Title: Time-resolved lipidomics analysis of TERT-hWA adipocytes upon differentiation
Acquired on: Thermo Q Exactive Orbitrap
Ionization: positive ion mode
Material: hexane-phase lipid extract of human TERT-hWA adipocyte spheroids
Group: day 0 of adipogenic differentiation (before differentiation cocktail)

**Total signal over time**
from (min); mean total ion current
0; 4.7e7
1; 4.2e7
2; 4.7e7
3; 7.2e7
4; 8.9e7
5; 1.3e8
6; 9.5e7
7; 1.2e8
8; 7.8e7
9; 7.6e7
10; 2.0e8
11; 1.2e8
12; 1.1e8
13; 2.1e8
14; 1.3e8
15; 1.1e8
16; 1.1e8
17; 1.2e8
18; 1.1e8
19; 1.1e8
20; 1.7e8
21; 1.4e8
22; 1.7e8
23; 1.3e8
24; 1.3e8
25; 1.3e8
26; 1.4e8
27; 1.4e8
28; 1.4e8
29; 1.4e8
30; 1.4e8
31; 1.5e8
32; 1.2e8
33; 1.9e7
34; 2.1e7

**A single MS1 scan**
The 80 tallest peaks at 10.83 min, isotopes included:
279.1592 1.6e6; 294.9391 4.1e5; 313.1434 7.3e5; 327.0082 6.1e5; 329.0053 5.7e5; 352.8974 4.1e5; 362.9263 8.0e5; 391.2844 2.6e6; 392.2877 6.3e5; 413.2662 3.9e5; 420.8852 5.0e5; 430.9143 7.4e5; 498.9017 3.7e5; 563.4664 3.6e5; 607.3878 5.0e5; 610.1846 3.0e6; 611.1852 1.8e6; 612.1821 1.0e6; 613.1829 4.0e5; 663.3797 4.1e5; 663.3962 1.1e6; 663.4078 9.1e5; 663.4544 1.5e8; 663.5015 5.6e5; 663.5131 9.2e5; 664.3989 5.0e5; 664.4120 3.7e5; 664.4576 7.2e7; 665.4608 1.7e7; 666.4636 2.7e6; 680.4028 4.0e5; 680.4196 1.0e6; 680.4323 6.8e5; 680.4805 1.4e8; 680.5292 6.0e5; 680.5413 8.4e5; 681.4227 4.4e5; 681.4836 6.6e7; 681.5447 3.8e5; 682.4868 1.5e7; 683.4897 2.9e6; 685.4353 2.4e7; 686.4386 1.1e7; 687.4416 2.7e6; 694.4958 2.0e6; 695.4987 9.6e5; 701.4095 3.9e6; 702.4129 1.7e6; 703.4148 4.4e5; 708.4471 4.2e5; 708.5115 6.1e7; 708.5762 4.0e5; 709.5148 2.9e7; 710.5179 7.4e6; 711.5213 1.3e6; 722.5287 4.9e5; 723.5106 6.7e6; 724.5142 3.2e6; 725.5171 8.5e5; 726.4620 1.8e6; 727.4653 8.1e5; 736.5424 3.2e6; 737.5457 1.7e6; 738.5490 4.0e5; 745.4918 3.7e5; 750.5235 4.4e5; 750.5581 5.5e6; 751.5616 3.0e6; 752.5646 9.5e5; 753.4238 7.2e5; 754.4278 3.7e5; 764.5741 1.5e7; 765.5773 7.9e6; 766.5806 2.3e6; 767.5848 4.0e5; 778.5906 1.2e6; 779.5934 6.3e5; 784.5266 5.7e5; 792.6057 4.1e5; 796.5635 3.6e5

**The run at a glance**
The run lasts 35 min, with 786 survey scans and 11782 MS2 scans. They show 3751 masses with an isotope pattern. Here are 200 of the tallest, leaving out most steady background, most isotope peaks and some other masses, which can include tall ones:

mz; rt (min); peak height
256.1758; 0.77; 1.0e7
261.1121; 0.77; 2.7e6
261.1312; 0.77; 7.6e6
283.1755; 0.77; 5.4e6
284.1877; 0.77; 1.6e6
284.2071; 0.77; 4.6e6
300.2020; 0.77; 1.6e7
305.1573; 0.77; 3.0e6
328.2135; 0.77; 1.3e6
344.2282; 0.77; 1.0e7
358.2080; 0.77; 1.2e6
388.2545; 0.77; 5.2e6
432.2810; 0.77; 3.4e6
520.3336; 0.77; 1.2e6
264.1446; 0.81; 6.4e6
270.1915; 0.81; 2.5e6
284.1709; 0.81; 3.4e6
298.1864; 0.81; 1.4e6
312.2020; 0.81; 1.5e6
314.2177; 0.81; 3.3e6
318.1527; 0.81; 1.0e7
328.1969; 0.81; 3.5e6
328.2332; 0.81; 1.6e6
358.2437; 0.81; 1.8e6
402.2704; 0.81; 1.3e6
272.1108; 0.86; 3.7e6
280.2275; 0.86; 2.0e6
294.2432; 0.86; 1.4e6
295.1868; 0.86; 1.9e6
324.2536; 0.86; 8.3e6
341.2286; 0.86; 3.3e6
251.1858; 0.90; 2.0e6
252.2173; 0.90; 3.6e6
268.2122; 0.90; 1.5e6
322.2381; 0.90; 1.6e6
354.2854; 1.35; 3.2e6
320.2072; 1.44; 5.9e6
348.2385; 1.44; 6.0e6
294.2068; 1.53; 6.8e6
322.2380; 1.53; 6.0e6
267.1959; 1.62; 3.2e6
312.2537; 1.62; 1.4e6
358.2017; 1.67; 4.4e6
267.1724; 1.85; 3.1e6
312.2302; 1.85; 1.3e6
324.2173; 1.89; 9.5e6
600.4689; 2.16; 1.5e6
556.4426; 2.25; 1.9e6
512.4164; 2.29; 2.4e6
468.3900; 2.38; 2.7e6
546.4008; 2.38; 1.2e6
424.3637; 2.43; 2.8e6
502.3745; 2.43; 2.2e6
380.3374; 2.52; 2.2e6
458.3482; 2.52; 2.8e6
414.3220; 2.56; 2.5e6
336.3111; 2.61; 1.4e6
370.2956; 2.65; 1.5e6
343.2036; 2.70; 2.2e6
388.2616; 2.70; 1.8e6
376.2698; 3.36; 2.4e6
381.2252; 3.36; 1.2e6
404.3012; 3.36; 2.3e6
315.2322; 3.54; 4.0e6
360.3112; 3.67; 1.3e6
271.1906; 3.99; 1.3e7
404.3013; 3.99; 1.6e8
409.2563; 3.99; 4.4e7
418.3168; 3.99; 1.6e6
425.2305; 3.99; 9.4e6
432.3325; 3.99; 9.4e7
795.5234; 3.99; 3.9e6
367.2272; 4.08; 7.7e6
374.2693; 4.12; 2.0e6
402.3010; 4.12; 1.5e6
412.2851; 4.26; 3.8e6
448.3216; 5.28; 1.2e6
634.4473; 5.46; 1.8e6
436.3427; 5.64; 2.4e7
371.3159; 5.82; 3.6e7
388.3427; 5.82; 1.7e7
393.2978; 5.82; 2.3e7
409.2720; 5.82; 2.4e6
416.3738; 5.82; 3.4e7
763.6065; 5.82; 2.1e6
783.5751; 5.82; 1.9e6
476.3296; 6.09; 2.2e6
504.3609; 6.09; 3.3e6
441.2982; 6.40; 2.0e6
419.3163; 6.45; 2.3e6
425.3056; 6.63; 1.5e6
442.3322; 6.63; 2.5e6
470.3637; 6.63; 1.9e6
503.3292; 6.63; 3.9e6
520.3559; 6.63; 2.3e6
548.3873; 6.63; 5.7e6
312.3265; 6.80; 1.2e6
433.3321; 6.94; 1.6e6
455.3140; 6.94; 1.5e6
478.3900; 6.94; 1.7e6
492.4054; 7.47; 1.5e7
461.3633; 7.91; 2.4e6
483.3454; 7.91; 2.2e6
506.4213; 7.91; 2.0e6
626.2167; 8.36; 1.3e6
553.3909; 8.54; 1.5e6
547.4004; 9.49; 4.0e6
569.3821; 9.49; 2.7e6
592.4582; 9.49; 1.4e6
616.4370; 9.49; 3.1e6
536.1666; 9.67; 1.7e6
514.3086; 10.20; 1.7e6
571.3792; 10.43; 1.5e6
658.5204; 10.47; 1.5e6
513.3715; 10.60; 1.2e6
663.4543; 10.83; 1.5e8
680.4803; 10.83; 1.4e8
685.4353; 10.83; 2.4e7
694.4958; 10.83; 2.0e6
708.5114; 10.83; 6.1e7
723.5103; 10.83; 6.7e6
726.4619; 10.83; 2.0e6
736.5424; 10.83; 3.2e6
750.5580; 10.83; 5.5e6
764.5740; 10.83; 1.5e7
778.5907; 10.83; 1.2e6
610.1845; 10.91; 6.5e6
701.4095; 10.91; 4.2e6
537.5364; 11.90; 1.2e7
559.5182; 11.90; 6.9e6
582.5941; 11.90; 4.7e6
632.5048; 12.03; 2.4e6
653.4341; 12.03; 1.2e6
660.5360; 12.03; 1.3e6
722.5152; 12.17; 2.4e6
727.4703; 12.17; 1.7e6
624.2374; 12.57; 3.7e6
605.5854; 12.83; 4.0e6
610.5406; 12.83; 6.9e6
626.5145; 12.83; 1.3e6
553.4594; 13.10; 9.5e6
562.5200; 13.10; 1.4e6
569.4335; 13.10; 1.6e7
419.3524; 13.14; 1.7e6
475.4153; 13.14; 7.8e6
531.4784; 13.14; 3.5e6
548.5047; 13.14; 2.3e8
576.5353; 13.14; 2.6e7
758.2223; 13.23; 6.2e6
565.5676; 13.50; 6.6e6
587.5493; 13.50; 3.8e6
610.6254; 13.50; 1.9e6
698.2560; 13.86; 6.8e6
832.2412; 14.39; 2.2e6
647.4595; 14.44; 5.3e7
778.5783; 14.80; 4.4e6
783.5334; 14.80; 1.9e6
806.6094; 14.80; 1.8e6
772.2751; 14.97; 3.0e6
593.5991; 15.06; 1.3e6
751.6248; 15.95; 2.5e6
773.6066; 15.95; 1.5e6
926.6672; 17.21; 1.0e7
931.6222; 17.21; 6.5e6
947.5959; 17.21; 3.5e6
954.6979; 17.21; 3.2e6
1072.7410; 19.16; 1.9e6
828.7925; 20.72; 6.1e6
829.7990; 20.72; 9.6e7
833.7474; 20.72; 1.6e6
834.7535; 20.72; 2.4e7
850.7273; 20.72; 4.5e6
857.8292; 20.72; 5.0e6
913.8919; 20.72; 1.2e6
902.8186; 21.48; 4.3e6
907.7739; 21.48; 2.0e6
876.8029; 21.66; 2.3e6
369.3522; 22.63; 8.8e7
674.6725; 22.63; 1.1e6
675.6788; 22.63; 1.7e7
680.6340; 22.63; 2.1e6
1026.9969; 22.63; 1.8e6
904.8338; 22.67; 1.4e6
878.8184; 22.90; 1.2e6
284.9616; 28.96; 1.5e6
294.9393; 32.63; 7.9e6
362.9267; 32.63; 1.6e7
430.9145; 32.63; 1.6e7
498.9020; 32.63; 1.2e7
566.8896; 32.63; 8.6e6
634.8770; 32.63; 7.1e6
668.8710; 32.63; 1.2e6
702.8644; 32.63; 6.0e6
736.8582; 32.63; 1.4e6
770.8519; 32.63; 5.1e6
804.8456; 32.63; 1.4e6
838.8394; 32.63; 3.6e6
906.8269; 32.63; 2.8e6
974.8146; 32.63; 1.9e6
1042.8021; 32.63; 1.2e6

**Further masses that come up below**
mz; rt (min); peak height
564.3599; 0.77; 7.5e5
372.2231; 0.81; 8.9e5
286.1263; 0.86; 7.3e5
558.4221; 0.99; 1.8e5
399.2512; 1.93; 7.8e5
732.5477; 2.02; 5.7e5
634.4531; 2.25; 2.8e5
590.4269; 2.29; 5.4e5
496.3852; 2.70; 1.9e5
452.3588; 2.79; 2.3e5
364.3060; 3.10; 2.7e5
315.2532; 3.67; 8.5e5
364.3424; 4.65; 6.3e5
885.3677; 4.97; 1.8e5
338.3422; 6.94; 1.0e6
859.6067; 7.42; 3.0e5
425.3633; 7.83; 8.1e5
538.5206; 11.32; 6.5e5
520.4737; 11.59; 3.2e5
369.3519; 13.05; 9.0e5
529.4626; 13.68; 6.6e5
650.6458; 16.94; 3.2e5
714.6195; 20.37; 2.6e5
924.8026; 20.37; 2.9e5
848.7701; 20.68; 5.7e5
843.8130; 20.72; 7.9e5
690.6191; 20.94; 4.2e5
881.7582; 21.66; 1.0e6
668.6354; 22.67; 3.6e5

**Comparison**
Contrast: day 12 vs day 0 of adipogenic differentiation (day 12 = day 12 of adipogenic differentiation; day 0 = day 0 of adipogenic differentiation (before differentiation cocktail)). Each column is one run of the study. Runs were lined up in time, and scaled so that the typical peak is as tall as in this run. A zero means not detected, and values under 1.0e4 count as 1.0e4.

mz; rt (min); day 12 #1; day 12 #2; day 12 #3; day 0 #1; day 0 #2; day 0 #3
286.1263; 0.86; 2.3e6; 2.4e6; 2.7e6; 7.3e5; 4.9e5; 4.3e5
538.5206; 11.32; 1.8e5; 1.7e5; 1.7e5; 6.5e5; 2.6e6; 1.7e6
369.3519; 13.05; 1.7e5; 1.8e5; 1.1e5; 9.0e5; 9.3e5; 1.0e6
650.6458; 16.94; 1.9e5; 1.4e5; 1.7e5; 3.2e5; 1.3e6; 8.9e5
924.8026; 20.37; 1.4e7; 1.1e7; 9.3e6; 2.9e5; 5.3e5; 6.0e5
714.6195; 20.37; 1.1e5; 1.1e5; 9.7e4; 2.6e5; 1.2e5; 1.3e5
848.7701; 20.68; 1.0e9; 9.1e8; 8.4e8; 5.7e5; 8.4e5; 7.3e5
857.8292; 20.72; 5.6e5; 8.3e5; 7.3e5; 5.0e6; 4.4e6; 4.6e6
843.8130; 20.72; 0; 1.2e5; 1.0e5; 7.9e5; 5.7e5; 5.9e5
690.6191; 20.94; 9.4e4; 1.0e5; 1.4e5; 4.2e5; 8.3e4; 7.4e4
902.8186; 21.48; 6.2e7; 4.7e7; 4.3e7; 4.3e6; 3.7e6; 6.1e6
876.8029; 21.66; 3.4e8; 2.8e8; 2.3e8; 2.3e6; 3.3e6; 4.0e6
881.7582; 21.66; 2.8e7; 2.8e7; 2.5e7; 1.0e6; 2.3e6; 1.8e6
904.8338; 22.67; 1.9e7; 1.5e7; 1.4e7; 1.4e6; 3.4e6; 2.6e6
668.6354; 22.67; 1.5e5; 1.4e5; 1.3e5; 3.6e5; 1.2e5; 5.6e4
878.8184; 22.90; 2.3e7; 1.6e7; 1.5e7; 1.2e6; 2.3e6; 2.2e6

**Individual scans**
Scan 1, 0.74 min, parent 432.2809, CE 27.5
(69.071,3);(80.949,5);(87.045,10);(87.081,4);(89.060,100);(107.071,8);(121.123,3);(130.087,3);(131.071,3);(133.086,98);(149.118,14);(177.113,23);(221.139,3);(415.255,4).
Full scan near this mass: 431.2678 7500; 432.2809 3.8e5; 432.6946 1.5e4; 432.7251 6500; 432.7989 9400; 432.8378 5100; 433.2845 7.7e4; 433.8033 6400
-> [M+NH4]+ of C18H38O10, probably Nonaethylene glycol, OCCOCCOCCOCCOCCOCCOCCOCCOCCO. Class: Organooxygen compounds.
Annotated peaks:
87.045: C4H7O2+
89.060: C4H9O2+
107.071: C4H11O3+
133.086: C6H13O3+
149.118: C7H17O3+
177.113: C8H17O4+
415.255: C18H39O10+ (NH3 lost)
Possible structures for C18H38O10 [M+NH4]+ (probability):
Nonaethylene glycol, OCCOCCOCCOCCOCCOCCOCCOCCOCCO, p=0.86
other, p=0.14

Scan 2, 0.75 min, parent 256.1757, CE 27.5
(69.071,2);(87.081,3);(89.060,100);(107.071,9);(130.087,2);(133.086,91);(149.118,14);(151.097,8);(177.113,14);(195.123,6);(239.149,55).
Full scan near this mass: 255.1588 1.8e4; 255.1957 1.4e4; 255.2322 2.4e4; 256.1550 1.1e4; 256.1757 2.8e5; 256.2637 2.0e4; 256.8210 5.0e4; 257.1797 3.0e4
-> pentaethylene glycol, OCCOCCOCCOCCOCCO; C10H22O6, [M+NH4]+. No standard was run.
Annotated peaks:
89.060: C4H9O2+
107.071: C4H11O3+
133.086: C6H13O3+
149.118: C7H17O3+
151.097: C6H15O4+
177.113: C8H17O4+
195.123: C8H19O5+ (C2H7NO lost)
239.149: C10H23O6+ (NH3 lost)
Possible structures for C10H22O6 [M+NH4]+ (probability):
pentaethylene glycol, OCCOCCOCCOCCOCCO, p=0.91
other, p=0.09

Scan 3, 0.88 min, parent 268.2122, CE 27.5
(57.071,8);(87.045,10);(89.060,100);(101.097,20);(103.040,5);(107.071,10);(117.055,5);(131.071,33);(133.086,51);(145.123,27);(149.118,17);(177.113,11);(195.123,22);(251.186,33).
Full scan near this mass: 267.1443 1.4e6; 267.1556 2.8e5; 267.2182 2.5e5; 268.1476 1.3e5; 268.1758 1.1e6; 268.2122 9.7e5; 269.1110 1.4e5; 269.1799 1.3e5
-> [M+NH4]+ of C12H26O5, probably Tetraethyleneglycol monobutyl ether, CCCCOCCOCCOCCOCCO. Class: Organooxygen compounds. The spectrum may be mixed.
Annotated peaks:
57.071: C4H9+
87.045: C4H7O2+
89.060: C4H9O2+
101.097: C6H13O+
103.040: C4H7O3+
107.071: C4H11O3+
117.055: C5H9O3+
131.071: C6H11O3+
133.086: C6H13O3+
145.123: C8H17O2+
149.118: C7H17O3+
195.123: C8H19O5+ (C4H11N lost)
251.186: C12H27O5+ (NH3 lost)
Possible structures for C12H26O5 [M+NH4]+ (probability):
Tetraethyleneglycol monobutyl ether, CCCCOCCOCCOCCOCCO, p=0.88
other, p=0.12

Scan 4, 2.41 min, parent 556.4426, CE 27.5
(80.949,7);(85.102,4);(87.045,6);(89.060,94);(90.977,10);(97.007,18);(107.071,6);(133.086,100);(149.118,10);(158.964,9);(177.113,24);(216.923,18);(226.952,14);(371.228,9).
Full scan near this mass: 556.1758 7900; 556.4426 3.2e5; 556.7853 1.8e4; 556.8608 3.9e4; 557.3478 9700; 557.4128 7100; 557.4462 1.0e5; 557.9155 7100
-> [M+NH4]+ of C28H58O9; probably Octaethylene glycol monododecyl ether, CCCCCCCCCCCCOCCOCCOCCOCCOCCOCCOCCOCCO or a near isomer.
Annotated peaks:
85.102: C6H13+
87.045: C4H7O2+
89.060: C4H9O2+
107.071: C4H11O3+
133.086: C6H13O3+
149.118: C7H17O3+
177.113: C8H17O4+
371.228: C16H35O9+

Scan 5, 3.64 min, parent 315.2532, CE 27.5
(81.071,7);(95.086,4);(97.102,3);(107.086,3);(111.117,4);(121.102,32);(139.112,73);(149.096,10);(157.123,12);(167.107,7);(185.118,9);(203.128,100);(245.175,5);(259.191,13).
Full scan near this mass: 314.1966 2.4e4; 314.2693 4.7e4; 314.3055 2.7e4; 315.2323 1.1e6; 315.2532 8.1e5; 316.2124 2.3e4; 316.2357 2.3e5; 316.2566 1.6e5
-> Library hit: Dibutyl sebacate; C18H34O4; [M+H]+; CCCCOC(=O)CCCCCCCCC(=O)OCCCC. A positional isomer or stereoisomer could give the same spectrum.
Annotated peaks:
81.071: C6H9+
97.102: C7H13+
107.086: C8H11+
111.117: C8H15+
121.102: C9H13+
139.112: C9H15O+
149.096: C10H13O+
157.123: C9H17O2+
167.107: C10H15O2+
185.118: C10H17O3+
203.128: C10H19O4+
259.191: C14H27O4+ (C4H8 lost)

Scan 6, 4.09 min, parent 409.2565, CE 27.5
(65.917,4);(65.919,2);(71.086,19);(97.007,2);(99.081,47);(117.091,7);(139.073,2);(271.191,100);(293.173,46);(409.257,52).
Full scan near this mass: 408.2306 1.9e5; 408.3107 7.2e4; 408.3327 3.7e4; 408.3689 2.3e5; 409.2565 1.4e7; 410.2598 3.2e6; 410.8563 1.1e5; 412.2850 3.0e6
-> [M+Na]+ of Tricaproin (C6:0) (C21H38O6); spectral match. CCCCCC(=O)OCC(COC(=O)CCCCC)OC(=O)CCCCC No standard was run, so an isomer is possible.
Annotated peaks:
71.086: C5H11+
99.081: C6H11O+
139.073: C6H12NaO2+
271.191: C15H27O4+
293.173: C15H26NaO4+
409.257: C21H38NaO6+ (precursor)

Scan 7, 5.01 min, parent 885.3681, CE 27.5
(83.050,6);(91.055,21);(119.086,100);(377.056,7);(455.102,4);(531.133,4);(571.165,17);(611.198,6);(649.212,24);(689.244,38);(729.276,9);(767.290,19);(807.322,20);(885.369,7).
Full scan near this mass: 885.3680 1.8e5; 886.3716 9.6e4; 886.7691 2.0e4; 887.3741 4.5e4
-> Tentatively CC(C)(c1ccccc1)c1ccc(OP2(=O)OCC3(CO2)COP(=O)(Oc2ccc(C(C)(C)c4ccccc4)cc2C(C)(C)c2ccccc2)OC3)c(C(C)(C)c2ccccc2)c1 (C53H58O8P2, [M+H]+).
Annotated peaks:
83.050: C5H7O+
91.055: C7H7+
119.086: C9H11+
377.056: C14H19O8P2+
571.165: C29H33O8P2+
611.198: C32H37O8P2+
649.212: C35H39O8P2+
689.244: C38H43O8P2+
729.276: C41H47O8P2+
767.290: C44H49O8P2+
807.322: C47H53O8P2+ (C6H6 lost)
885.369: C53H59O8P2+ (precursor)
Possible structures for C53H58O8P2 [M+H]+ (probability):
CC(C)(c1ccccc1)c1ccc(OP2(=O)OCC3(CO2)COP(=O)(Oc2ccc(C(C)(C)c4ccccc4)cc2C(C)(C)c2ccccc2)OC3)c(C(C)(C)c2ccccc2)c1, p=0.56
other, p=0.44

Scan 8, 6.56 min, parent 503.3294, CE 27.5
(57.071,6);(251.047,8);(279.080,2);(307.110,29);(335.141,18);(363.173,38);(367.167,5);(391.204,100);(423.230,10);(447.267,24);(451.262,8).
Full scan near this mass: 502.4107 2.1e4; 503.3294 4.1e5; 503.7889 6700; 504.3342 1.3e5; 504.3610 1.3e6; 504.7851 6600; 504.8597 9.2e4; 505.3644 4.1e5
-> Tentatively bis(2,4-ditert-butylphenyl) ethyl phosphate, CCOP(=O)(Oc1ccc(C(C)(C)C)cc1C(C)(C)C)Oc1ccc(C(C)(C)C)cc1C(C)(C)C (C30H47O4P, [M+H]+). Class: Organic phosphoric acids and derivatives.
Annotated peaks:
57.071: C4H9+
251.047: C12H12O4P+
307.110: C16H20O4P+
335.141: C18H24O4P+
363.173: C20H28O4P+
391.204: C22H32O4P+
447.267: C26H40O4P+ (C4H8 lost)
Possible structures for C30H47O4P [M+H]+ (probability):
bis(2,4-ditert-butylphenyl) ethyl phosphate, CCOP(=O)(Oc1ccc(C(C)(C)C)cc1C(C)(C)C)Oc1ccc(C(C)(C)C)cc1C(C)(C)C, p=0.66
other, p=0.34

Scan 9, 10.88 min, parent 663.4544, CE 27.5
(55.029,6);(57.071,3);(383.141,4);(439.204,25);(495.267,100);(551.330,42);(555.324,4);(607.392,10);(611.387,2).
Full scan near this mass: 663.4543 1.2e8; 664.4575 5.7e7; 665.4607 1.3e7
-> C42H63O4P, seen as [M+H]+. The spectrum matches Tris(2,4-di-tert-butylphenyl)phosphate, CC(C)(C)c1cc(C(C)(C)C)ccc1OP(=O)(Oc1ccc(C(C)(C)C)cc1C(C)(C)C)Oc1ccc(C(C)(C)C)cc1C(C)(C)C (MSI level 2). No standard was run, so an isomer is possible. (Organic acids and derivatives / Organic phosphoric acids and derivatives).
Annotated peaks:
383.141: C22H24O4P+
439.204: C26H32O4P+
495.267: C30H40O4P+
551.330: C34H48O4P+
607.392: C38H56O4P+ (C4H8 lost)

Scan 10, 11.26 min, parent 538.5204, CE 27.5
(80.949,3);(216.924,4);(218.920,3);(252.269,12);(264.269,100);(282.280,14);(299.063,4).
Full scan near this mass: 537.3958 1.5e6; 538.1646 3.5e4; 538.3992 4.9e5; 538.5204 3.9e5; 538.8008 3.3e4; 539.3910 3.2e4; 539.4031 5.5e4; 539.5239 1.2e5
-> Probably Cer 34:1;O2, C34H67NO3, as [M+H]+. The spectrum may be mixed.
Annotated peaks:
252.269: C17H34N+
264.269: C18H34N+
282.280: C18H36NO+

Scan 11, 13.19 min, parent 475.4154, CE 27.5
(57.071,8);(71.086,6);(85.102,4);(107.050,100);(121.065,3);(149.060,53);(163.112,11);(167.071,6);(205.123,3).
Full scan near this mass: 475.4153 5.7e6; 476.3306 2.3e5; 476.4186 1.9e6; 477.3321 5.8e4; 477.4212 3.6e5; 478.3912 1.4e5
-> [M+H]+ of C31H54O3; probably octadecyl 3-(3-tert-butyl-4-hydroxyphenyl)propanoate, CCCCCCCCCCCCCCCCCCOC(=O)CCc1ccc(O)c(C(C)(C)C)c1 or a near isomer. Class: Fatty Acyls.
Annotated peaks:
57.071: C4H9+
71.086: C5H11+
85.102: C6H13+
107.050: C7H7O+
149.060: C9H9O2+
163.112: C11H15O+
167.071: C9H11O3+

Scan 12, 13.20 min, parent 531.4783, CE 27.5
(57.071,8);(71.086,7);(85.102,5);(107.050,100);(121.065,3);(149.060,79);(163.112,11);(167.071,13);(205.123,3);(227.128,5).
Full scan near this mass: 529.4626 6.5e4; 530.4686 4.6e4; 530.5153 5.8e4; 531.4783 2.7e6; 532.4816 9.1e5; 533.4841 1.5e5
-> [M+H]+ of C35H62O3; probably Irganox 1076, CCCCCCCCCCCCCCCCCCOC(=O)CCc1cc(C(C)(C)C)c(O)c(C(C)(C)C)c1 or a near isomer. Class: Fatty Acyls.
Annotated peaks:
57.071: C4H9+
71.086: C5H11+
85.102: C6H13+
107.050: C7H7O+
149.060: C9H9O2+
163.112: C11H15O+
167.071: C9H11O3+

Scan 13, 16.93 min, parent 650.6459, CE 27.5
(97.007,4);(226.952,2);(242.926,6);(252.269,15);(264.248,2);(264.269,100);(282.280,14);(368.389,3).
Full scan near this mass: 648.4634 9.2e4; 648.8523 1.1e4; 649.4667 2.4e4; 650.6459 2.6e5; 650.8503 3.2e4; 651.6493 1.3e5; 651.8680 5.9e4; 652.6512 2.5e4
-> Level 3: Cer 18:1;O2/24:0 | C42H83NO3 | [M+H]+. Double-bond positions are not determined.
Annotated peaks:
252.269: C17H34N+
264.269: C18H34N+
282.280: C18H36NO+

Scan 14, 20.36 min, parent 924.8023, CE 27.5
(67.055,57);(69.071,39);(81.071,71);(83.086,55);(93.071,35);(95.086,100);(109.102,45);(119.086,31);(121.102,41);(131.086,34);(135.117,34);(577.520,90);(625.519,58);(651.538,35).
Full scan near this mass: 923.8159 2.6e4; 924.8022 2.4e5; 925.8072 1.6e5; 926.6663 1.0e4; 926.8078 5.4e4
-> Level 3: TG 56:6 | C59H102O6 | [M+NH4]+.
Annotated peaks:
67.055: C5H7+
69.071: C5H9+
81.071: C6H9+
83.086: C6H11+
93.071: C7H9+
95.086: C7H11+
109.102: C8H13+
119.086: C9H11+
121.102: C9H13+
131.086: C10H11+
135.117: C10H15+
577.520: C37H69O4+
625.519: C41H69O4+
651.538: C43H71O4+

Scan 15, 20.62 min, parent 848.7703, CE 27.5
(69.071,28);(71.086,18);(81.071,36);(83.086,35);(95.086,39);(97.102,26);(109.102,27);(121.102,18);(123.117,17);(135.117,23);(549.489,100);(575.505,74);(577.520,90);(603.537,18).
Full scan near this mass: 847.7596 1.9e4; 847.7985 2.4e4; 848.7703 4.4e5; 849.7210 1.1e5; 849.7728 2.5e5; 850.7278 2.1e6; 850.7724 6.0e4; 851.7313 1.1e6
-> Lipid: TG 50:2 (C53H98O6, [M+NH4]+). Only the total of carbons and double bonds is known.
Annotated peaks:
69.071: C5H9+
71.086: C5H11+
81.071: C6H9+
83.086: C6H11+
95.086: C7H11+
97.102: C7H13+
109.102: C8H13+
121.102: C9H13+
123.117: C9H15+
135.117: C10H15+
549.489: C35H65O4+
575.505: C37H67O4+
577.520: C37H69O4+
603.537: C39H71O4+

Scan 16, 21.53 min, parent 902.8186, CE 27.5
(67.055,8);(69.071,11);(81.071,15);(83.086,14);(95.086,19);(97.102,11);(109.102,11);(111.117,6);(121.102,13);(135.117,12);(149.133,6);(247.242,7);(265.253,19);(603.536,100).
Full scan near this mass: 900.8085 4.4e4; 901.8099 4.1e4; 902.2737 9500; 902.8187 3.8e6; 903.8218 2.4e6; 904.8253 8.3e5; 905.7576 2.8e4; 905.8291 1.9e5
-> [M+NH4]+ of TG 54:3, C57H104O6 (rule-based lipid annotation). Only the total of carbons and double bonds is known.
Annotated peaks:
67.055: C5H7+
69.071: C5H9+
81.071: C6H9+
83.086: C6H11+
95.086: C7H11+
97.102: C7H13+
109.102: C8H13+
111.117: C8H15+
121.102: C9H13+
135.117: C10H15+
149.133: C11H17+
247.242: C18H31+
265.253: C18H33O+
603.536: C39H71O4+

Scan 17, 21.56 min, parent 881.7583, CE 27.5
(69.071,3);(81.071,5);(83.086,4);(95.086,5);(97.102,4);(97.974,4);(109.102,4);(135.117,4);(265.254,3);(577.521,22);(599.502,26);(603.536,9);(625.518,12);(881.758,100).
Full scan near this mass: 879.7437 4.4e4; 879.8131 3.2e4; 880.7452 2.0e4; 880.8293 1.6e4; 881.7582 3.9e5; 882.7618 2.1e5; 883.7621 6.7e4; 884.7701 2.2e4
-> Ion C55H102NaO6+, likely [M+Na]+ of C55H102O6; structure open. Class: Glycerolipids.
Annotated peaks:
69.071: C5H9+
81.071: C6H9+
83.086: C6H11+
95.086: C7H11+
97.102: C7H13+
109.102: C8H13+
135.117: C10H15+
265.254: C18H33O+
577.521: C37H69O4+
599.502: C37H68NaO4+
603.536: C39H71O4+
625.518: C39H70NaO4+
881.758: C55H102NaO6+ (precursor)

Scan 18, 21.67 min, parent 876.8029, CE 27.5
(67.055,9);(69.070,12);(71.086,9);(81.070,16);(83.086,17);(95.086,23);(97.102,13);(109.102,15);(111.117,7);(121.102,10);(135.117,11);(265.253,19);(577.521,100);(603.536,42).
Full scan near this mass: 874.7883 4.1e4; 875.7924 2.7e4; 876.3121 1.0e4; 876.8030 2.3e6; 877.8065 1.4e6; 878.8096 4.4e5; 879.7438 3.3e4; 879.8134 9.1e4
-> Comes out with scan 17, and the two masses fit one molecule, C55H102O6, as [M+Na]+ there and [M+NH4]+ here. triacylglycerol; TG 52:2; C55H102O6; [M+NH4]+. Only the total of carbons and double bonds is known.
Annotated peaks:
67.055: C5H7+
69.070: C5H9+
71.086: C5H11+
81.070: C6H9+
83.086: C6H11+
95.086: C7H11+
97.102: C7H13+
109.102: C8H13+
111.117: C8H15+
121.102: C9H13+
135.117: C10H15+
265.253: C18H33O+
577.521: C37H69O4+
603.536: C39H71O4+

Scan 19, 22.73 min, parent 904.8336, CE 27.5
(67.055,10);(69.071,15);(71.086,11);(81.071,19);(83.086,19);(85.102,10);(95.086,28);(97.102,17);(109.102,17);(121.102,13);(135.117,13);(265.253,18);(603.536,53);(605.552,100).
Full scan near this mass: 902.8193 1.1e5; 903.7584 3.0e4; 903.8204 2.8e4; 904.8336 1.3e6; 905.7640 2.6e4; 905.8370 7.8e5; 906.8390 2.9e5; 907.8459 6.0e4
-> [M+NH4]+ of TG 54:2, C57H106O6 (rule-based lipid annotation). Only the total of carbons and double bonds is known.
Annotated peaks:
67.055: C5H7+
69.071: C5H9+
71.086: C5H11+
81.071: C6H9+
83.086: C6H11+
85.102: C6H13+
95.086: C7H11+
97.102: C7H13+
109.102: C8H13+
121.102: C9H13+
135.117: C10H15+
265.253: C18H33O+
603.536: C39H71O4+
605.552: C39H73O4+

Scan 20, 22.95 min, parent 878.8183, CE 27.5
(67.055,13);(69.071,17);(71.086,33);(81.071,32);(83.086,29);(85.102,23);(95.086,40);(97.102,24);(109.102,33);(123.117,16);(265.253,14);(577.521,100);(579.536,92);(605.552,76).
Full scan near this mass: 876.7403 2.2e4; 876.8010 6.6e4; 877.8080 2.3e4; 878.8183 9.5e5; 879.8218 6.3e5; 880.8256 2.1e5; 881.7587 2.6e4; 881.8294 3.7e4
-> Lipid: TG 52:1 (C55H104O6, [M+NH4]+).
Annotated peaks:
67.055: C5H7+
69.071: C5H9+
71.086: C5H11+
81.071: C6H9+
83.086: C6H11+
85.102: C6H13+
95.086: C7H11+
97.102: C7H13+
109.102: C8H13+
123.117: C9H15+
265.253: C18H33O+
577.521: C37H69O4+
579.536: C37H71O4+
605.552: C39H73O4+

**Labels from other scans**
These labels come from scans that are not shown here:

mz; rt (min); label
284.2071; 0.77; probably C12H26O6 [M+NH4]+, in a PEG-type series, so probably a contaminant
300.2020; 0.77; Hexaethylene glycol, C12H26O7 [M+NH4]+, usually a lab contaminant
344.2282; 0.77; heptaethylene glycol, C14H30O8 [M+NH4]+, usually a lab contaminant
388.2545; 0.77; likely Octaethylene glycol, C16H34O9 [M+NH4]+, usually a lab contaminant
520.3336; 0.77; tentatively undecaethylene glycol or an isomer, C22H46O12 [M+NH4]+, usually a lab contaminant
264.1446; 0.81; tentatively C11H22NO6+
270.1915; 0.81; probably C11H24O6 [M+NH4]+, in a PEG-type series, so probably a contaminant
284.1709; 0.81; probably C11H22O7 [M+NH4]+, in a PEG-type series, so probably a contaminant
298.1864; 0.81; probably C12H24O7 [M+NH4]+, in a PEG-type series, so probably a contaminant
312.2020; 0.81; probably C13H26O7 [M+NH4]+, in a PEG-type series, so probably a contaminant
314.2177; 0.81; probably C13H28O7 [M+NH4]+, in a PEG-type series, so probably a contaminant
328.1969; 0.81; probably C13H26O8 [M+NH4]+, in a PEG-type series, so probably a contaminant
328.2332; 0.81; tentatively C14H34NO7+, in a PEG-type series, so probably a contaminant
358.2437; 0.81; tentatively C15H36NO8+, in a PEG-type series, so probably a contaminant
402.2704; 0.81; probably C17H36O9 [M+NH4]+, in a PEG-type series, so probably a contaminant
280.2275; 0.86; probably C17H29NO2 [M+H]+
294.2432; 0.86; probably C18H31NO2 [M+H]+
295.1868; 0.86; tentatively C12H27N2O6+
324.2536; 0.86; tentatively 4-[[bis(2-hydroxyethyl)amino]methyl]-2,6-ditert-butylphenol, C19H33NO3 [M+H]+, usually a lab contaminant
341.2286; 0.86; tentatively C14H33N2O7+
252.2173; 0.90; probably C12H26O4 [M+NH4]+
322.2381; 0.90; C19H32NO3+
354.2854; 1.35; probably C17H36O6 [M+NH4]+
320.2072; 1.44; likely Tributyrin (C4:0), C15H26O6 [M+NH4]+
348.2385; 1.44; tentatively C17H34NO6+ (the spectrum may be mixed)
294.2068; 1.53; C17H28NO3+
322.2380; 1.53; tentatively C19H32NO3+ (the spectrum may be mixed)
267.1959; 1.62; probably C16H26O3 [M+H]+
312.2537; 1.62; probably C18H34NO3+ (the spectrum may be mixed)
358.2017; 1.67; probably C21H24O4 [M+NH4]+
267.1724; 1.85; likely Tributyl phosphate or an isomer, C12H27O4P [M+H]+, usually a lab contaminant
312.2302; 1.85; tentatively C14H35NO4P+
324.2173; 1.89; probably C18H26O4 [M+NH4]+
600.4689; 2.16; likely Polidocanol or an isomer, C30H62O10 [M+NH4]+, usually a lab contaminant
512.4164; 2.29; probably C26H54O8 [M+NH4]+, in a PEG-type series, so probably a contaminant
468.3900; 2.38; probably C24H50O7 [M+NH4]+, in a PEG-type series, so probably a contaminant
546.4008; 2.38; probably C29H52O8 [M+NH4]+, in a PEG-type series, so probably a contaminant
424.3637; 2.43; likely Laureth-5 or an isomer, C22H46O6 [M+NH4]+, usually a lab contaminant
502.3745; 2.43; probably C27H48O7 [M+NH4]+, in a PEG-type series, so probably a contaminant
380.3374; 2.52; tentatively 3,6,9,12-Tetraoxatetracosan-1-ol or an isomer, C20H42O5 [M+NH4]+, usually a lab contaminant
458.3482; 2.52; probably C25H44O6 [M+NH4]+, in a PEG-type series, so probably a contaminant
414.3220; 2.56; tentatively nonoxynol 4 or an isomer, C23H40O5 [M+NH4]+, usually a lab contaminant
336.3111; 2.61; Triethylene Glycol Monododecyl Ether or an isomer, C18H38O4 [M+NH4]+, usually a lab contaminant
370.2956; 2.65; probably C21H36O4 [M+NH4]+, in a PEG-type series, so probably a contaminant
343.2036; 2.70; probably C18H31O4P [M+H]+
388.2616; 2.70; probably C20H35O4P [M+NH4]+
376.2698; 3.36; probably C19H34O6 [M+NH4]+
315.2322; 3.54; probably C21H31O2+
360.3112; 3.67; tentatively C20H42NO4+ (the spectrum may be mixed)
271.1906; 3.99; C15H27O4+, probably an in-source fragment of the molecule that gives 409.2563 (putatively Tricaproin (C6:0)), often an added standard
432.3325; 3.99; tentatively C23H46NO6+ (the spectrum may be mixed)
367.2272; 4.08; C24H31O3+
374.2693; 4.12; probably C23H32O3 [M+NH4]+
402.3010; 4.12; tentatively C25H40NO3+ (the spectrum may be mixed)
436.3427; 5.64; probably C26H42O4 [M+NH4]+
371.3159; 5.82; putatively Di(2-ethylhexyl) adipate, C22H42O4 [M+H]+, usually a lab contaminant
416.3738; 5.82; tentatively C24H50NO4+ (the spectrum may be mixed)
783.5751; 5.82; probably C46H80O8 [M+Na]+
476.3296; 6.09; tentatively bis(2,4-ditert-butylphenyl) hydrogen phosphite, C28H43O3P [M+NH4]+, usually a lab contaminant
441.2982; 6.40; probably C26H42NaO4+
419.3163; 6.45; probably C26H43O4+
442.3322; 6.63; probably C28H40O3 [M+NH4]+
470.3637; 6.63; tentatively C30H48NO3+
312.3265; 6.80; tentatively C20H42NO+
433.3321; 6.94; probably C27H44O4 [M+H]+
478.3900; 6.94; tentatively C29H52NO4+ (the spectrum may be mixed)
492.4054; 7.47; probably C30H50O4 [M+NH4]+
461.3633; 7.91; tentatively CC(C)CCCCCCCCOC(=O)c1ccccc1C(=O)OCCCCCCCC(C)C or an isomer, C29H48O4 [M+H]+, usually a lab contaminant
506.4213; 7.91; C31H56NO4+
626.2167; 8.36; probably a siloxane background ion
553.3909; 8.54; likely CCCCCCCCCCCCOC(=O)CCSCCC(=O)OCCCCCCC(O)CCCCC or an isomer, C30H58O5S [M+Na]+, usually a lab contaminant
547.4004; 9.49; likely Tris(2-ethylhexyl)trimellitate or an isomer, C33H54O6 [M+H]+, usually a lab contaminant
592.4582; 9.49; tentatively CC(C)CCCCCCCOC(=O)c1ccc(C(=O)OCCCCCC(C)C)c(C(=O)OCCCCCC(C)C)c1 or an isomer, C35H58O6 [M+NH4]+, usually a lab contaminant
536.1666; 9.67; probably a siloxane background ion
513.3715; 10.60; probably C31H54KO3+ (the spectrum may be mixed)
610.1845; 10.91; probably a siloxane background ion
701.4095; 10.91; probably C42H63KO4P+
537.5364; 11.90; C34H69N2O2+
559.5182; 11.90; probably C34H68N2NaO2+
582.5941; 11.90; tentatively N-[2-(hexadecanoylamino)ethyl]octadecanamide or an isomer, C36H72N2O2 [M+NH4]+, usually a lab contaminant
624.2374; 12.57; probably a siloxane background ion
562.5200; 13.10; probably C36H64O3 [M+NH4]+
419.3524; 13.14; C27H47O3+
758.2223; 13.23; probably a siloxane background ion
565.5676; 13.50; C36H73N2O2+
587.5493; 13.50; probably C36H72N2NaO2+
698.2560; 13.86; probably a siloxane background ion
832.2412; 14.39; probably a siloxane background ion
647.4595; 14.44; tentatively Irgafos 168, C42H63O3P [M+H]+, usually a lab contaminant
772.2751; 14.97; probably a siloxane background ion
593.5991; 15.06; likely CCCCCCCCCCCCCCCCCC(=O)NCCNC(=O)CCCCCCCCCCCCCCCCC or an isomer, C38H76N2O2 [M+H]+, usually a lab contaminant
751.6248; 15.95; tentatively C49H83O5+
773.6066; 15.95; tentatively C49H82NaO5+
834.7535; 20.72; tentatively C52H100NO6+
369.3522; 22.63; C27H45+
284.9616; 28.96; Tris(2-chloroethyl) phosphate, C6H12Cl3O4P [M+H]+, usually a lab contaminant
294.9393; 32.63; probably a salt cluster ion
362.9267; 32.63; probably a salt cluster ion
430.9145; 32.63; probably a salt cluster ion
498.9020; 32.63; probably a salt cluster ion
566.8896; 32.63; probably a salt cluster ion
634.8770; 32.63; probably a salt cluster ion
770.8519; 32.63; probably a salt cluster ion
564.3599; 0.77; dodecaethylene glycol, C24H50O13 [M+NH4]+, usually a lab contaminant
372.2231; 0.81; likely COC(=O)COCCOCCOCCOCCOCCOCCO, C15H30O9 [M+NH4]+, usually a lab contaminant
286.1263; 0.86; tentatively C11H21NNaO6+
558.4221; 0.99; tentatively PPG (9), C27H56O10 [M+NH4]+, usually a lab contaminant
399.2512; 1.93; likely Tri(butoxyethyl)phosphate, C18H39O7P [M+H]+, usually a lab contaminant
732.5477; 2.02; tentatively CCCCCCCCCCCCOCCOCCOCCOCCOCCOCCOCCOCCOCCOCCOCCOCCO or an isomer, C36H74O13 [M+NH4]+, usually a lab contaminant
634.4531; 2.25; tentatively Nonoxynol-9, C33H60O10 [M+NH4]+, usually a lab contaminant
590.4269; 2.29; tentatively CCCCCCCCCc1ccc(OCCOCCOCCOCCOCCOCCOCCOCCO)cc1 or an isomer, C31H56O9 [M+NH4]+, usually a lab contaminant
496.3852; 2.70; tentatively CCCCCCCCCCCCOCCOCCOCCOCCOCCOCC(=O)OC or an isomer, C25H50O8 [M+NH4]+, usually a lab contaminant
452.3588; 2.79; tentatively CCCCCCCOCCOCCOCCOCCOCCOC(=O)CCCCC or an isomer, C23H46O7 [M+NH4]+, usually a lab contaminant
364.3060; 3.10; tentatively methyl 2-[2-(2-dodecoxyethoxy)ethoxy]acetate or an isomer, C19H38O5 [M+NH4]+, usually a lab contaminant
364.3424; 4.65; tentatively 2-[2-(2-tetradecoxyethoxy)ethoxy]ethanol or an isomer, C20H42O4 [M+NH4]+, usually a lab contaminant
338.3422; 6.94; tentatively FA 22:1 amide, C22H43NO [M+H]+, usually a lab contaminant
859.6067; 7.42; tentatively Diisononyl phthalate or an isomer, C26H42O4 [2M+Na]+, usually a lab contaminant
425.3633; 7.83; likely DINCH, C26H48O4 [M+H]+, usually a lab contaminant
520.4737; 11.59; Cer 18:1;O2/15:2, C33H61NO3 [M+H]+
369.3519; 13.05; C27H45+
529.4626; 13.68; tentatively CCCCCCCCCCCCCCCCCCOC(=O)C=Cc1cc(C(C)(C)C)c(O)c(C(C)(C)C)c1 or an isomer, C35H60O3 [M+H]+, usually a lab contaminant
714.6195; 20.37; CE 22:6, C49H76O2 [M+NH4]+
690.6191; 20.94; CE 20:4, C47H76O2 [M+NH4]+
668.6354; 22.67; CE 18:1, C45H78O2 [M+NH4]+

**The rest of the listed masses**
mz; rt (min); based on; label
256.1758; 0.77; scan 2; pentaethylene glycol, C10H22O6 [M+NH4]+, usually a lab contaminant
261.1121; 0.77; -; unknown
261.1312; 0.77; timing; probably [M+Na]+ of the molecule that gives 256.1758 (pentaethylene glycol), usually a lab contaminant
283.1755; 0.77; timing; probably [M+H]+ of the molecule that gives 300.2020 (Hexaethylene glycol), usually a lab contaminant
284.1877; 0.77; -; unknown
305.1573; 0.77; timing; probably [M+Na]+ of the molecule that gives 300.2020 (Hexaethylene glycol), usually a lab contaminant
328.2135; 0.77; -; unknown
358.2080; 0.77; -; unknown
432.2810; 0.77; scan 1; likely Nonaethylene glycol, C18H38O10 [M+NH4]+, usually a lab contaminant
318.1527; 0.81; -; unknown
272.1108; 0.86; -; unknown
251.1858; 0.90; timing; probably [M+H]+ of the molecule that gives 268.2122 (likely Tetraethyleneglycol monobutyl ether), usually a lab contaminant
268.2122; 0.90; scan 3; likely Tetraethyleneglycol monobutyl ether, C12H26O5 [M+NH4]+ (the spectrum may be mixed), usually a lab contaminant
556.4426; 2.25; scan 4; likely Octaethylene glycol monododecyl ether or an isomer, C28H58O9 [M+NH4]+, usually a lab contaminant
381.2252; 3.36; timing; probably [M+Na]+ of the molecule that gives 376.2698 (C19H34O6)
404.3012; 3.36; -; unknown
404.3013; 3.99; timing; probably [M+NH4]+ of the molecule that gives 409.2563 (putatively Tricaproin (C6:0)), often an added standard
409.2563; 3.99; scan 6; putatively Tricaproin (C6:0), C21H38O6 [M+Na]+, often an added standard
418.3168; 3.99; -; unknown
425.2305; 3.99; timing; probably [M+K]+ of the molecule that gives 409.2563 (putatively Tricaproin (C6:0)), often an added standard
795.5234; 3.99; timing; probably [2M+Na]+ of the molecule that gives 409.2563 (putatively Tricaproin (C6:0)), often an added standard
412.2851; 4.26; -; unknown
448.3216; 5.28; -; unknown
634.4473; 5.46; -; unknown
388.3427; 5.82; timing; probably [M+NH4]+ of the molecule that gives 371.3159 (putatively Di(2-ethylhexyl) adipate), usually a lab contaminant
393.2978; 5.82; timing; probably [M+Na]+ of the molecule that gives 371.3159 (putatively Di(2-ethylhexyl) adipate), usually a lab contaminant
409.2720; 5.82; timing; probably [M+K]+ of the molecule that gives 371.3159 (putatively Di(2-ethylhexyl) adipate), usually a lab contaminant
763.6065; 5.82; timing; probably [2M+Na]+ of the molecule that gives 371.3159 (putatively Di(2-ethylhexyl) adipate), usually a lab contaminant
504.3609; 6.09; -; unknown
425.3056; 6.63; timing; probably [M+H]+ of the molecule that gives 442.3322 (C28H40O3)
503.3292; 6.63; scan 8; tentatively bis(2,4-ditert-butylphenyl) ethyl phosphate, C30H47O4P [M+H]+, usually a lab contaminant
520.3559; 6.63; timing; probably [M+NH4]+ of the molecule that gives 503.3292 (tentatively bis(2,4-ditert-butylphenyl) ethyl phosphate), usually a lab contaminant
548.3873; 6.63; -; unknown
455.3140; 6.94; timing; probably [M+Na]+ of the molecule that gives 433.3321 (C27H44O4)
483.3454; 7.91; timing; probably [M+Na]+ of the molecule that gives 461.3633 (C29H48O4), usually a lab contaminant
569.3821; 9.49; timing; probably [M+Na]+ of the molecule that gives 547.4004 (likely Tris(2-ethylhexyl)trimellitate or an isomer), usually a lab contaminant
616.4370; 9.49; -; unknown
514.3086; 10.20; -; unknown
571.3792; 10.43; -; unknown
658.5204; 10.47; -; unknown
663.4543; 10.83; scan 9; putatively Tris(2,4-di-tert-butylphenyl)phosphate, C42H63O4P [M+H]+, usually a lab contaminant
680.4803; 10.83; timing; probably [M+NH4]+ of the molecule that gives 663.4543 (putatively Tris(2,4-di-tert-butylphenyl)phosphate), usually a lab contaminant
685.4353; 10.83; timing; probably [M+Na]+ of the molecule that gives 663.4543 (putatively Tris(2,4-di-tert-butylphenyl)phosphate), usually a lab contaminant
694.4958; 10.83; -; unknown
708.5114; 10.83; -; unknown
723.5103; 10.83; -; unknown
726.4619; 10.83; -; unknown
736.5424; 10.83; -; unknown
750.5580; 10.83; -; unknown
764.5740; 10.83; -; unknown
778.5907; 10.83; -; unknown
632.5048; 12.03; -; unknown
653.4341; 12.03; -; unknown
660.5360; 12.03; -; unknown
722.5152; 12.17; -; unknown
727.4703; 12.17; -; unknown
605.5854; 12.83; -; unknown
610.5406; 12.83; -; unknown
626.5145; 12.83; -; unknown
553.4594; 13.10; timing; probably [M+Na]+ of the molecule that gives 531.4784 (likely Irganox 1076 or an isomer), usually a lab contaminant
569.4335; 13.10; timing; probably [M+K]+ of the molecule that gives 531.4784 (likely Irganox 1076 or an isomer), usually a lab contaminant
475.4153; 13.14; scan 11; likely octadecyl 3-(3-tert-butyl-4-hydroxyphenyl)propanoate or an isomer, C31H54O3 [M+H]+, usually a lab contaminant
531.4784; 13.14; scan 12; likely Irganox 1076 or an isomer, C35H62O3 [M+H]+, usually a lab contaminant
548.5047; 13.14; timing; probably [M+NH4]+ of the molecule that gives 531.4784 (likely Irganox 1076 or an isomer), usually a lab contaminant
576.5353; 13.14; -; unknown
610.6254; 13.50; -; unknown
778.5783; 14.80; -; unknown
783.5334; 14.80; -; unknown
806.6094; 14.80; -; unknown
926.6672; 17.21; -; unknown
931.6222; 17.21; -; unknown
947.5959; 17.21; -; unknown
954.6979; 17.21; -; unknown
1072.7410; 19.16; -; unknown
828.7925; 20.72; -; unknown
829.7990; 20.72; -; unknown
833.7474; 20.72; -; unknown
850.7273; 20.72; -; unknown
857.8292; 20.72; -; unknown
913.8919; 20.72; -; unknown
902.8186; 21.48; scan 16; TG 54:3, C57H104O6 [M+NH4]+
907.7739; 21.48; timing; probably [M+Na]+ of the molecule that gives 902.8186 (TG 54:3)
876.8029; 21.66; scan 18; TG 52:2, C55H102O6 [M+NH4]+
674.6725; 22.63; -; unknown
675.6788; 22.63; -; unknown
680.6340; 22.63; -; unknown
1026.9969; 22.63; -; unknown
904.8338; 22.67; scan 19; TG 54:2, C57H106O6 [M+NH4]+
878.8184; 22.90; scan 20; TG 52:1, C55H104O6 [M+NH4]+
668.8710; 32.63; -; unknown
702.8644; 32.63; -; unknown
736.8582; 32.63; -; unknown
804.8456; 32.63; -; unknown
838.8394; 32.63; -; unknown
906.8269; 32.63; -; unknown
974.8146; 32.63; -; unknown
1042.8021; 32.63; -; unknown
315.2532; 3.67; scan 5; putatively Dibutyl sebacate, C18H34O4 [M+H]+, usually a lab contaminant
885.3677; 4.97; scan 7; tentatively CC(C)(c1ccccc1)c1ccc(OP2(=O)OCC3(CO2)COP(=O)(Oc2ccc(C(C)(C)c4ccccc4)cc2C(C)(C)c2ccccc2)OC3)c(C(C)(C)c2ccccc2)c1, C53H58O8P2 [M+H]+, usually a lab contaminant
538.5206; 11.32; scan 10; likely Cer 34:1;O2, C34H67NO3 [M+H]+ (the spectrum may be mixed)
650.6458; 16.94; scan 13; Cer 18:1;O2/24:0, C42H83NO3 [M+H]+
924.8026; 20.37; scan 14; TG 56:6, C59H102O6 [M+NH4]+
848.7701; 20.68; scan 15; TG 50:2, C53H98O6 [M+NH4]+
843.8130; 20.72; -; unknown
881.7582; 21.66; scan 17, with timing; probably [M+Na]+ of the molecule that gives 876.8029 (TG 52:2)

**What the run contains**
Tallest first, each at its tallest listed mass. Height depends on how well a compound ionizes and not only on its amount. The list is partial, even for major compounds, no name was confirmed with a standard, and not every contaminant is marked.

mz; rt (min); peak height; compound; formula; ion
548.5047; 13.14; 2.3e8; likely Irganox 1076 or an isomer, usually a lab contaminant; C35H62O3; probably [M+NH4]+
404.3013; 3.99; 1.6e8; putatively Tricaproin (C6:0), often an added standard; C21H38O6; probably [M+NH4]+
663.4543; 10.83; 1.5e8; putatively Tris(2,4-di-tert-butylphenyl)phosphate, usually a lab contaminant; C42H63O4P; [M+H]+
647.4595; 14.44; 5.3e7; tentatively Irgafos 168, usually a lab contaminant; C42H63O3P; [M+H]+
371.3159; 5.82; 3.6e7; putatively Di(2-ethylhexyl) adipate, usually a lab contaminant; C22H42O4; [M+H]+
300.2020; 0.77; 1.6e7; Hexaethylene glycol, usually a lab contaminant; C12H26O7; [M+NH4]+
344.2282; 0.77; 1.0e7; heptaethylene glycol, usually a lab contaminant; C14H30O8; [M+NH4]+
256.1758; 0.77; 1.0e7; pentaethylene glycol, usually a lab contaminant; C10H22O6; [M+NH4]+
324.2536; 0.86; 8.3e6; tentatively 4-[[bis(2-hydroxyethyl)amino]methyl]-2,6-ditert-butylphenol, usually a lab contaminant; C19H33NO3; [M+H]+
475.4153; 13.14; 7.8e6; likely octadecyl 3-(3-tert-butyl-4-hydroxyphenyl)propanoate or an isomer, usually a lab contaminant; C31H54O3; [M+H]+
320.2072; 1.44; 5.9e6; likely Tributyrin (C4:0); C15H26O6; [M+NH4]+
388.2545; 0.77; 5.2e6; likely Octaethylene glycol, usually a lab contaminant; C16H34O9; [M+NH4]+
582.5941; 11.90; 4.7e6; tentatively N-[2-(hexadecanoylamino)ethyl]octadecanamide or an isomer, usually a lab contaminant; C36H72N2O2; [M+NH4]+
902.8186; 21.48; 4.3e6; TG 54:3; C57H104O6; [M+NH4]+
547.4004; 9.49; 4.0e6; likely Tris(2-ethylhexyl)trimellitate or an isomer, usually a lab contaminant; C33H54O6; [M+H]+
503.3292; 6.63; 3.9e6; tentatively bis(2,4-ditert-butylphenyl) ethyl phosphate, usually a lab contaminant; C30H47O4P; [M+H]+
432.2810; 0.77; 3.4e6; likely Nonaethylene glycol, usually a lab contaminant; C18H38O10; [M+NH4]+
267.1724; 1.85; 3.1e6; likely Tributyl phosphate or an isomer, usually a lab contaminant; C12H27O4P; [M+H]+
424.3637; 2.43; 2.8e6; likely Laureth-5 or an isomer, usually a lab contaminant; C22H46O6; [M+NH4]+
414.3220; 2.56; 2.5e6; tentatively nonoxynol 4 or an isomer, usually a lab contaminant; C23H40O5; [M+NH4]+
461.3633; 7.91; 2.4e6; tentatively CC(C)CCCCCCCCOC(=O)c1ccccc1C(=O)OCCCCCCCC(C)C or an isomer, usually a lab contaminant; C29H48O4; [M+H]+
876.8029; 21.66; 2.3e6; TG 52:2; C55H102O6; [M+NH4]+
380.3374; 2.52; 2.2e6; tentatively 3,6,9,12-Tetraoxatetracosan-1-ol or an isomer, usually a lab contaminant; C20H42O5; [M+NH4]+
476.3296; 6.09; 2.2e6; tentatively bis(2,4-ditert-butylphenyl) hydrogen phosphite, usually a lab contaminant; C28H43O3P; [M+NH4]+
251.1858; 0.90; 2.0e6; likely Tetraethyleneglycol monobutyl ether (the spectrum may be mixed), usually a lab contaminant; C12H26O5; probably [M+H]+
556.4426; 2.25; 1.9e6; likely Octaethylene glycol monododecyl ether or an isomer, usually a lab contaminant; C28H58O9; [M+NH4]+
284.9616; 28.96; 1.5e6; Tris(2-chloroethyl) phosphate, usually a lab contaminant; C6H12Cl3O4P; [M+H]+
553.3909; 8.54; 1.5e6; likely CCCCCCCCCCCCOC(=O)CCSCCC(=O)OCCCCCCC(O)CCCCC or an isomer, usually a lab contaminant; C30H58O5S; [M+Na]+
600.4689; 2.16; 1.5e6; likely Polidocanol or an isomer, usually a lab contaminant; C30H62O10; [M+NH4]+
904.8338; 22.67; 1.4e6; TG 54:2; C57H106O6; [M+NH4]+
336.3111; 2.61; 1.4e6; Triethylene Glycol Monododecyl Ether or an isomer, usually a lab contaminant; C18H38O4; [M+NH4]+
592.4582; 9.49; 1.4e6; tentatively CC(C)CCCCCCCOC(=O)c1ccc(C(=O)OCCCCCC(C)C)c(C(=O)OCCCCCC(C)C)c1 or an isomer, usually a lab contaminant; C35H58O6; [M+NH4]+
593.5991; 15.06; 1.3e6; likely CCCCCCCCCCCCCCCCCC(=O)NCCNC(=O)CCCCCCCCCCCCCCCCC or an isomer, usually a lab contaminant; C38H76N2O2; [M+H]+
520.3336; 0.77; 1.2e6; tentatively undecaethylene glycol or an isomer, usually a lab contaminant; C22H46O12; [M+NH4]+
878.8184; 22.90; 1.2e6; TG 52:1; C55H104O6; [M+NH4]+
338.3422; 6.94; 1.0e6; tentatively FA 22:1 amide, usually a lab contaminant; C22H43NO; [M+H]+
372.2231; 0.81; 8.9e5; likely COC(=O)COCCOCCOCCOCCOCCOCCO, usually a lab contaminant; C15H30O9; [M+NH4]+
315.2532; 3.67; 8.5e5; putatively Dibutyl sebacate, usually a lab contaminant; C18H34O4; [M+H]+
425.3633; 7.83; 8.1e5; likely DINCH, usually a lab contaminant; C26H48O4; [M+H]+
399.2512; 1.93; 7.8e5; likely Tri(butoxyethyl)phosphate, usually a lab contaminant; C18H39O7P; [M+H]+
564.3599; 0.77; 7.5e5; dodecaethylene glycol, usually a lab contaminant; C24H50O13; [M+NH4]+
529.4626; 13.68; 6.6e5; tentatively CCCCCCCCCCCCCCCCCCOC(=O)C=Cc1cc(C(C)(C)C)c(O)c(C(C)(C)C)c1 or an isomer, usually a lab contaminant; C35H60O3; [M+H]+
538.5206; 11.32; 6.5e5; likely Cer 34:1;O2 (the spectrum may be mixed); C34H67NO3; [M+H]+
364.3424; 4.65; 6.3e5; tentatively 2-[2-(2-tetradecoxyethoxy)ethoxy]ethanol or an isomer, usually a lab contaminant; C20H42O4; [M+NH4]+
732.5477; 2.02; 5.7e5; tentatively CCCCCCCCCCCCOCCOCCOCCOCCOCCOCCOCCOCCOCCOCCOCCOCCO or an isomer, usually a lab contaminant; C36H74O13; [M+NH4]+
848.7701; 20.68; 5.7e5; TG 50:2; C53H98O6; [M+NH4]+
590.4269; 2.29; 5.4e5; tentatively CCCCCCCCCc1ccc(OCCOCCOCCOCCOCCOCCOCCOCCO)cc1 or an isomer, usually a lab contaminant; C31H56O9; [M+NH4]+
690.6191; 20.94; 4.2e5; CE 20:4; C47H76O2; [M+NH4]+
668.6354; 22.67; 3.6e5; CE 18:1; C45H78O2; [M+NH4]+
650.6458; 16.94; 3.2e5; Cer 18:1;O2/24:0; C42H83NO3; [M+H]+
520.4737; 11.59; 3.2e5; Cer 18:1;O2/15:2; C33H61NO3; [M+H]+
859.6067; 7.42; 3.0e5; tentatively Diisononyl phthalate or an isomer, usually a lab contaminant; C26H42O4; [2M+Na]+
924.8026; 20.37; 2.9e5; TG 56:6; C59H102O6; [M+NH4]+
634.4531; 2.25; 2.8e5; tentatively Nonoxynol-9, usually a lab contaminant; C33H60O10; [M+NH4]+
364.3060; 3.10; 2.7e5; tentatively methyl 2-[2-(2-dodecoxyethoxy)ethoxy]acetate or an isomer, usually a lab contaminant; C19H38O5; [M+NH4]+
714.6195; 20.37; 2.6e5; CE 22:6; C49H76O2; [M+NH4]+
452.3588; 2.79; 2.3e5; tentatively CCCCCCCOCCOCCOCCOCCOCCOC(=O)CCCCC or an isomer, usually a lab contaminant; C23H46O7; [M+NH4]+
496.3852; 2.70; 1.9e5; tentatively CCCCCCCCCCCCOCCOCCOCCOCCOCCOCC(=O)OC or an isomer, usually a lab contaminant; C25H50O8; [M+NH4]+
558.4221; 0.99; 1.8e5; tentatively PPG (9), usually a lab contaminant; C27H56O10; [M+NH4]+
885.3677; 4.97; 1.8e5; tentatively CC(C)(c1ccccc1)c1ccc(OP2(=O)OCC3(CO2)COP(=O)(Oc2ccc(C(C)(C)c4ccccc4)cc2C(C)(C)c2ccccc2)OC3)c(C(C)(C)c2ccccc2)c1, usually a lab contaminant; C53H58O8P2; [M+H]+

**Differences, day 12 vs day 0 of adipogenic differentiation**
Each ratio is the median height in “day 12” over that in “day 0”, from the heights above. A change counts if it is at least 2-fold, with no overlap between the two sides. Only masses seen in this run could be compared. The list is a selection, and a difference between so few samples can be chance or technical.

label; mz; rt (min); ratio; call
TG 50:2, C53H98O6 [M+NH4]+; 848.7701; 20.68; 1200; more in day 12
TG 52:2, C55H102O6 [M+NH4]+; 876.8029; 21.66; 85; more in day 12
TG 56:6, C59H102O6 [M+NH4]+; 924.8026; 20.37; 21; more in day 12
probably [M+Na]+ of the molecule that gives 876.8029 (TG 52:2); 881.7582; 21.66; 16; more in day 12
TG 54:3, C57H104O6 [M+NH4]+; 902.8186; 21.48; 11; more in day 12
TG 52:1, C55H104O6 [M+NH4]+; 878.8184; 22.90; 7.3; more in day 12
TG 54:2, C57H106O6 [M+NH4]+; 904.8338; 22.67; 5.8; more in day 12
tentatively C11H21NNaO6+; 286.1263; 0.86; 4.9; more in day 12
CE 20:4, C47H76O2 [M+NH4]+; 690.6191; 20.94; 1.2; not clearly different
CE 18:1, C45H78O2 [M+NH4]+; 668.6354; 22.67; 1.2; not clearly different
CE 22:6, C49H76O2 [M+NH4]+; 714.6195; 20.37; 0.85; not clearly different
Cer 18:1;O2/24:0, C42H83NO3 [M+H]+; 650.6458; 16.94; 0.19; less in day 12
C27H45+; 369.3519; 13.05; 0.18; less in day 12
unknown; 843.8130; 20.72; 0.17; less in day 12
unknown; 857.8292; 20.72; 0.16; less in day 12
likely Cer 34:1;O2, C34H67NO3 [M+H]+ (the spectrum may be mixed); 538.5206; 11.32; 0.1; less in day 12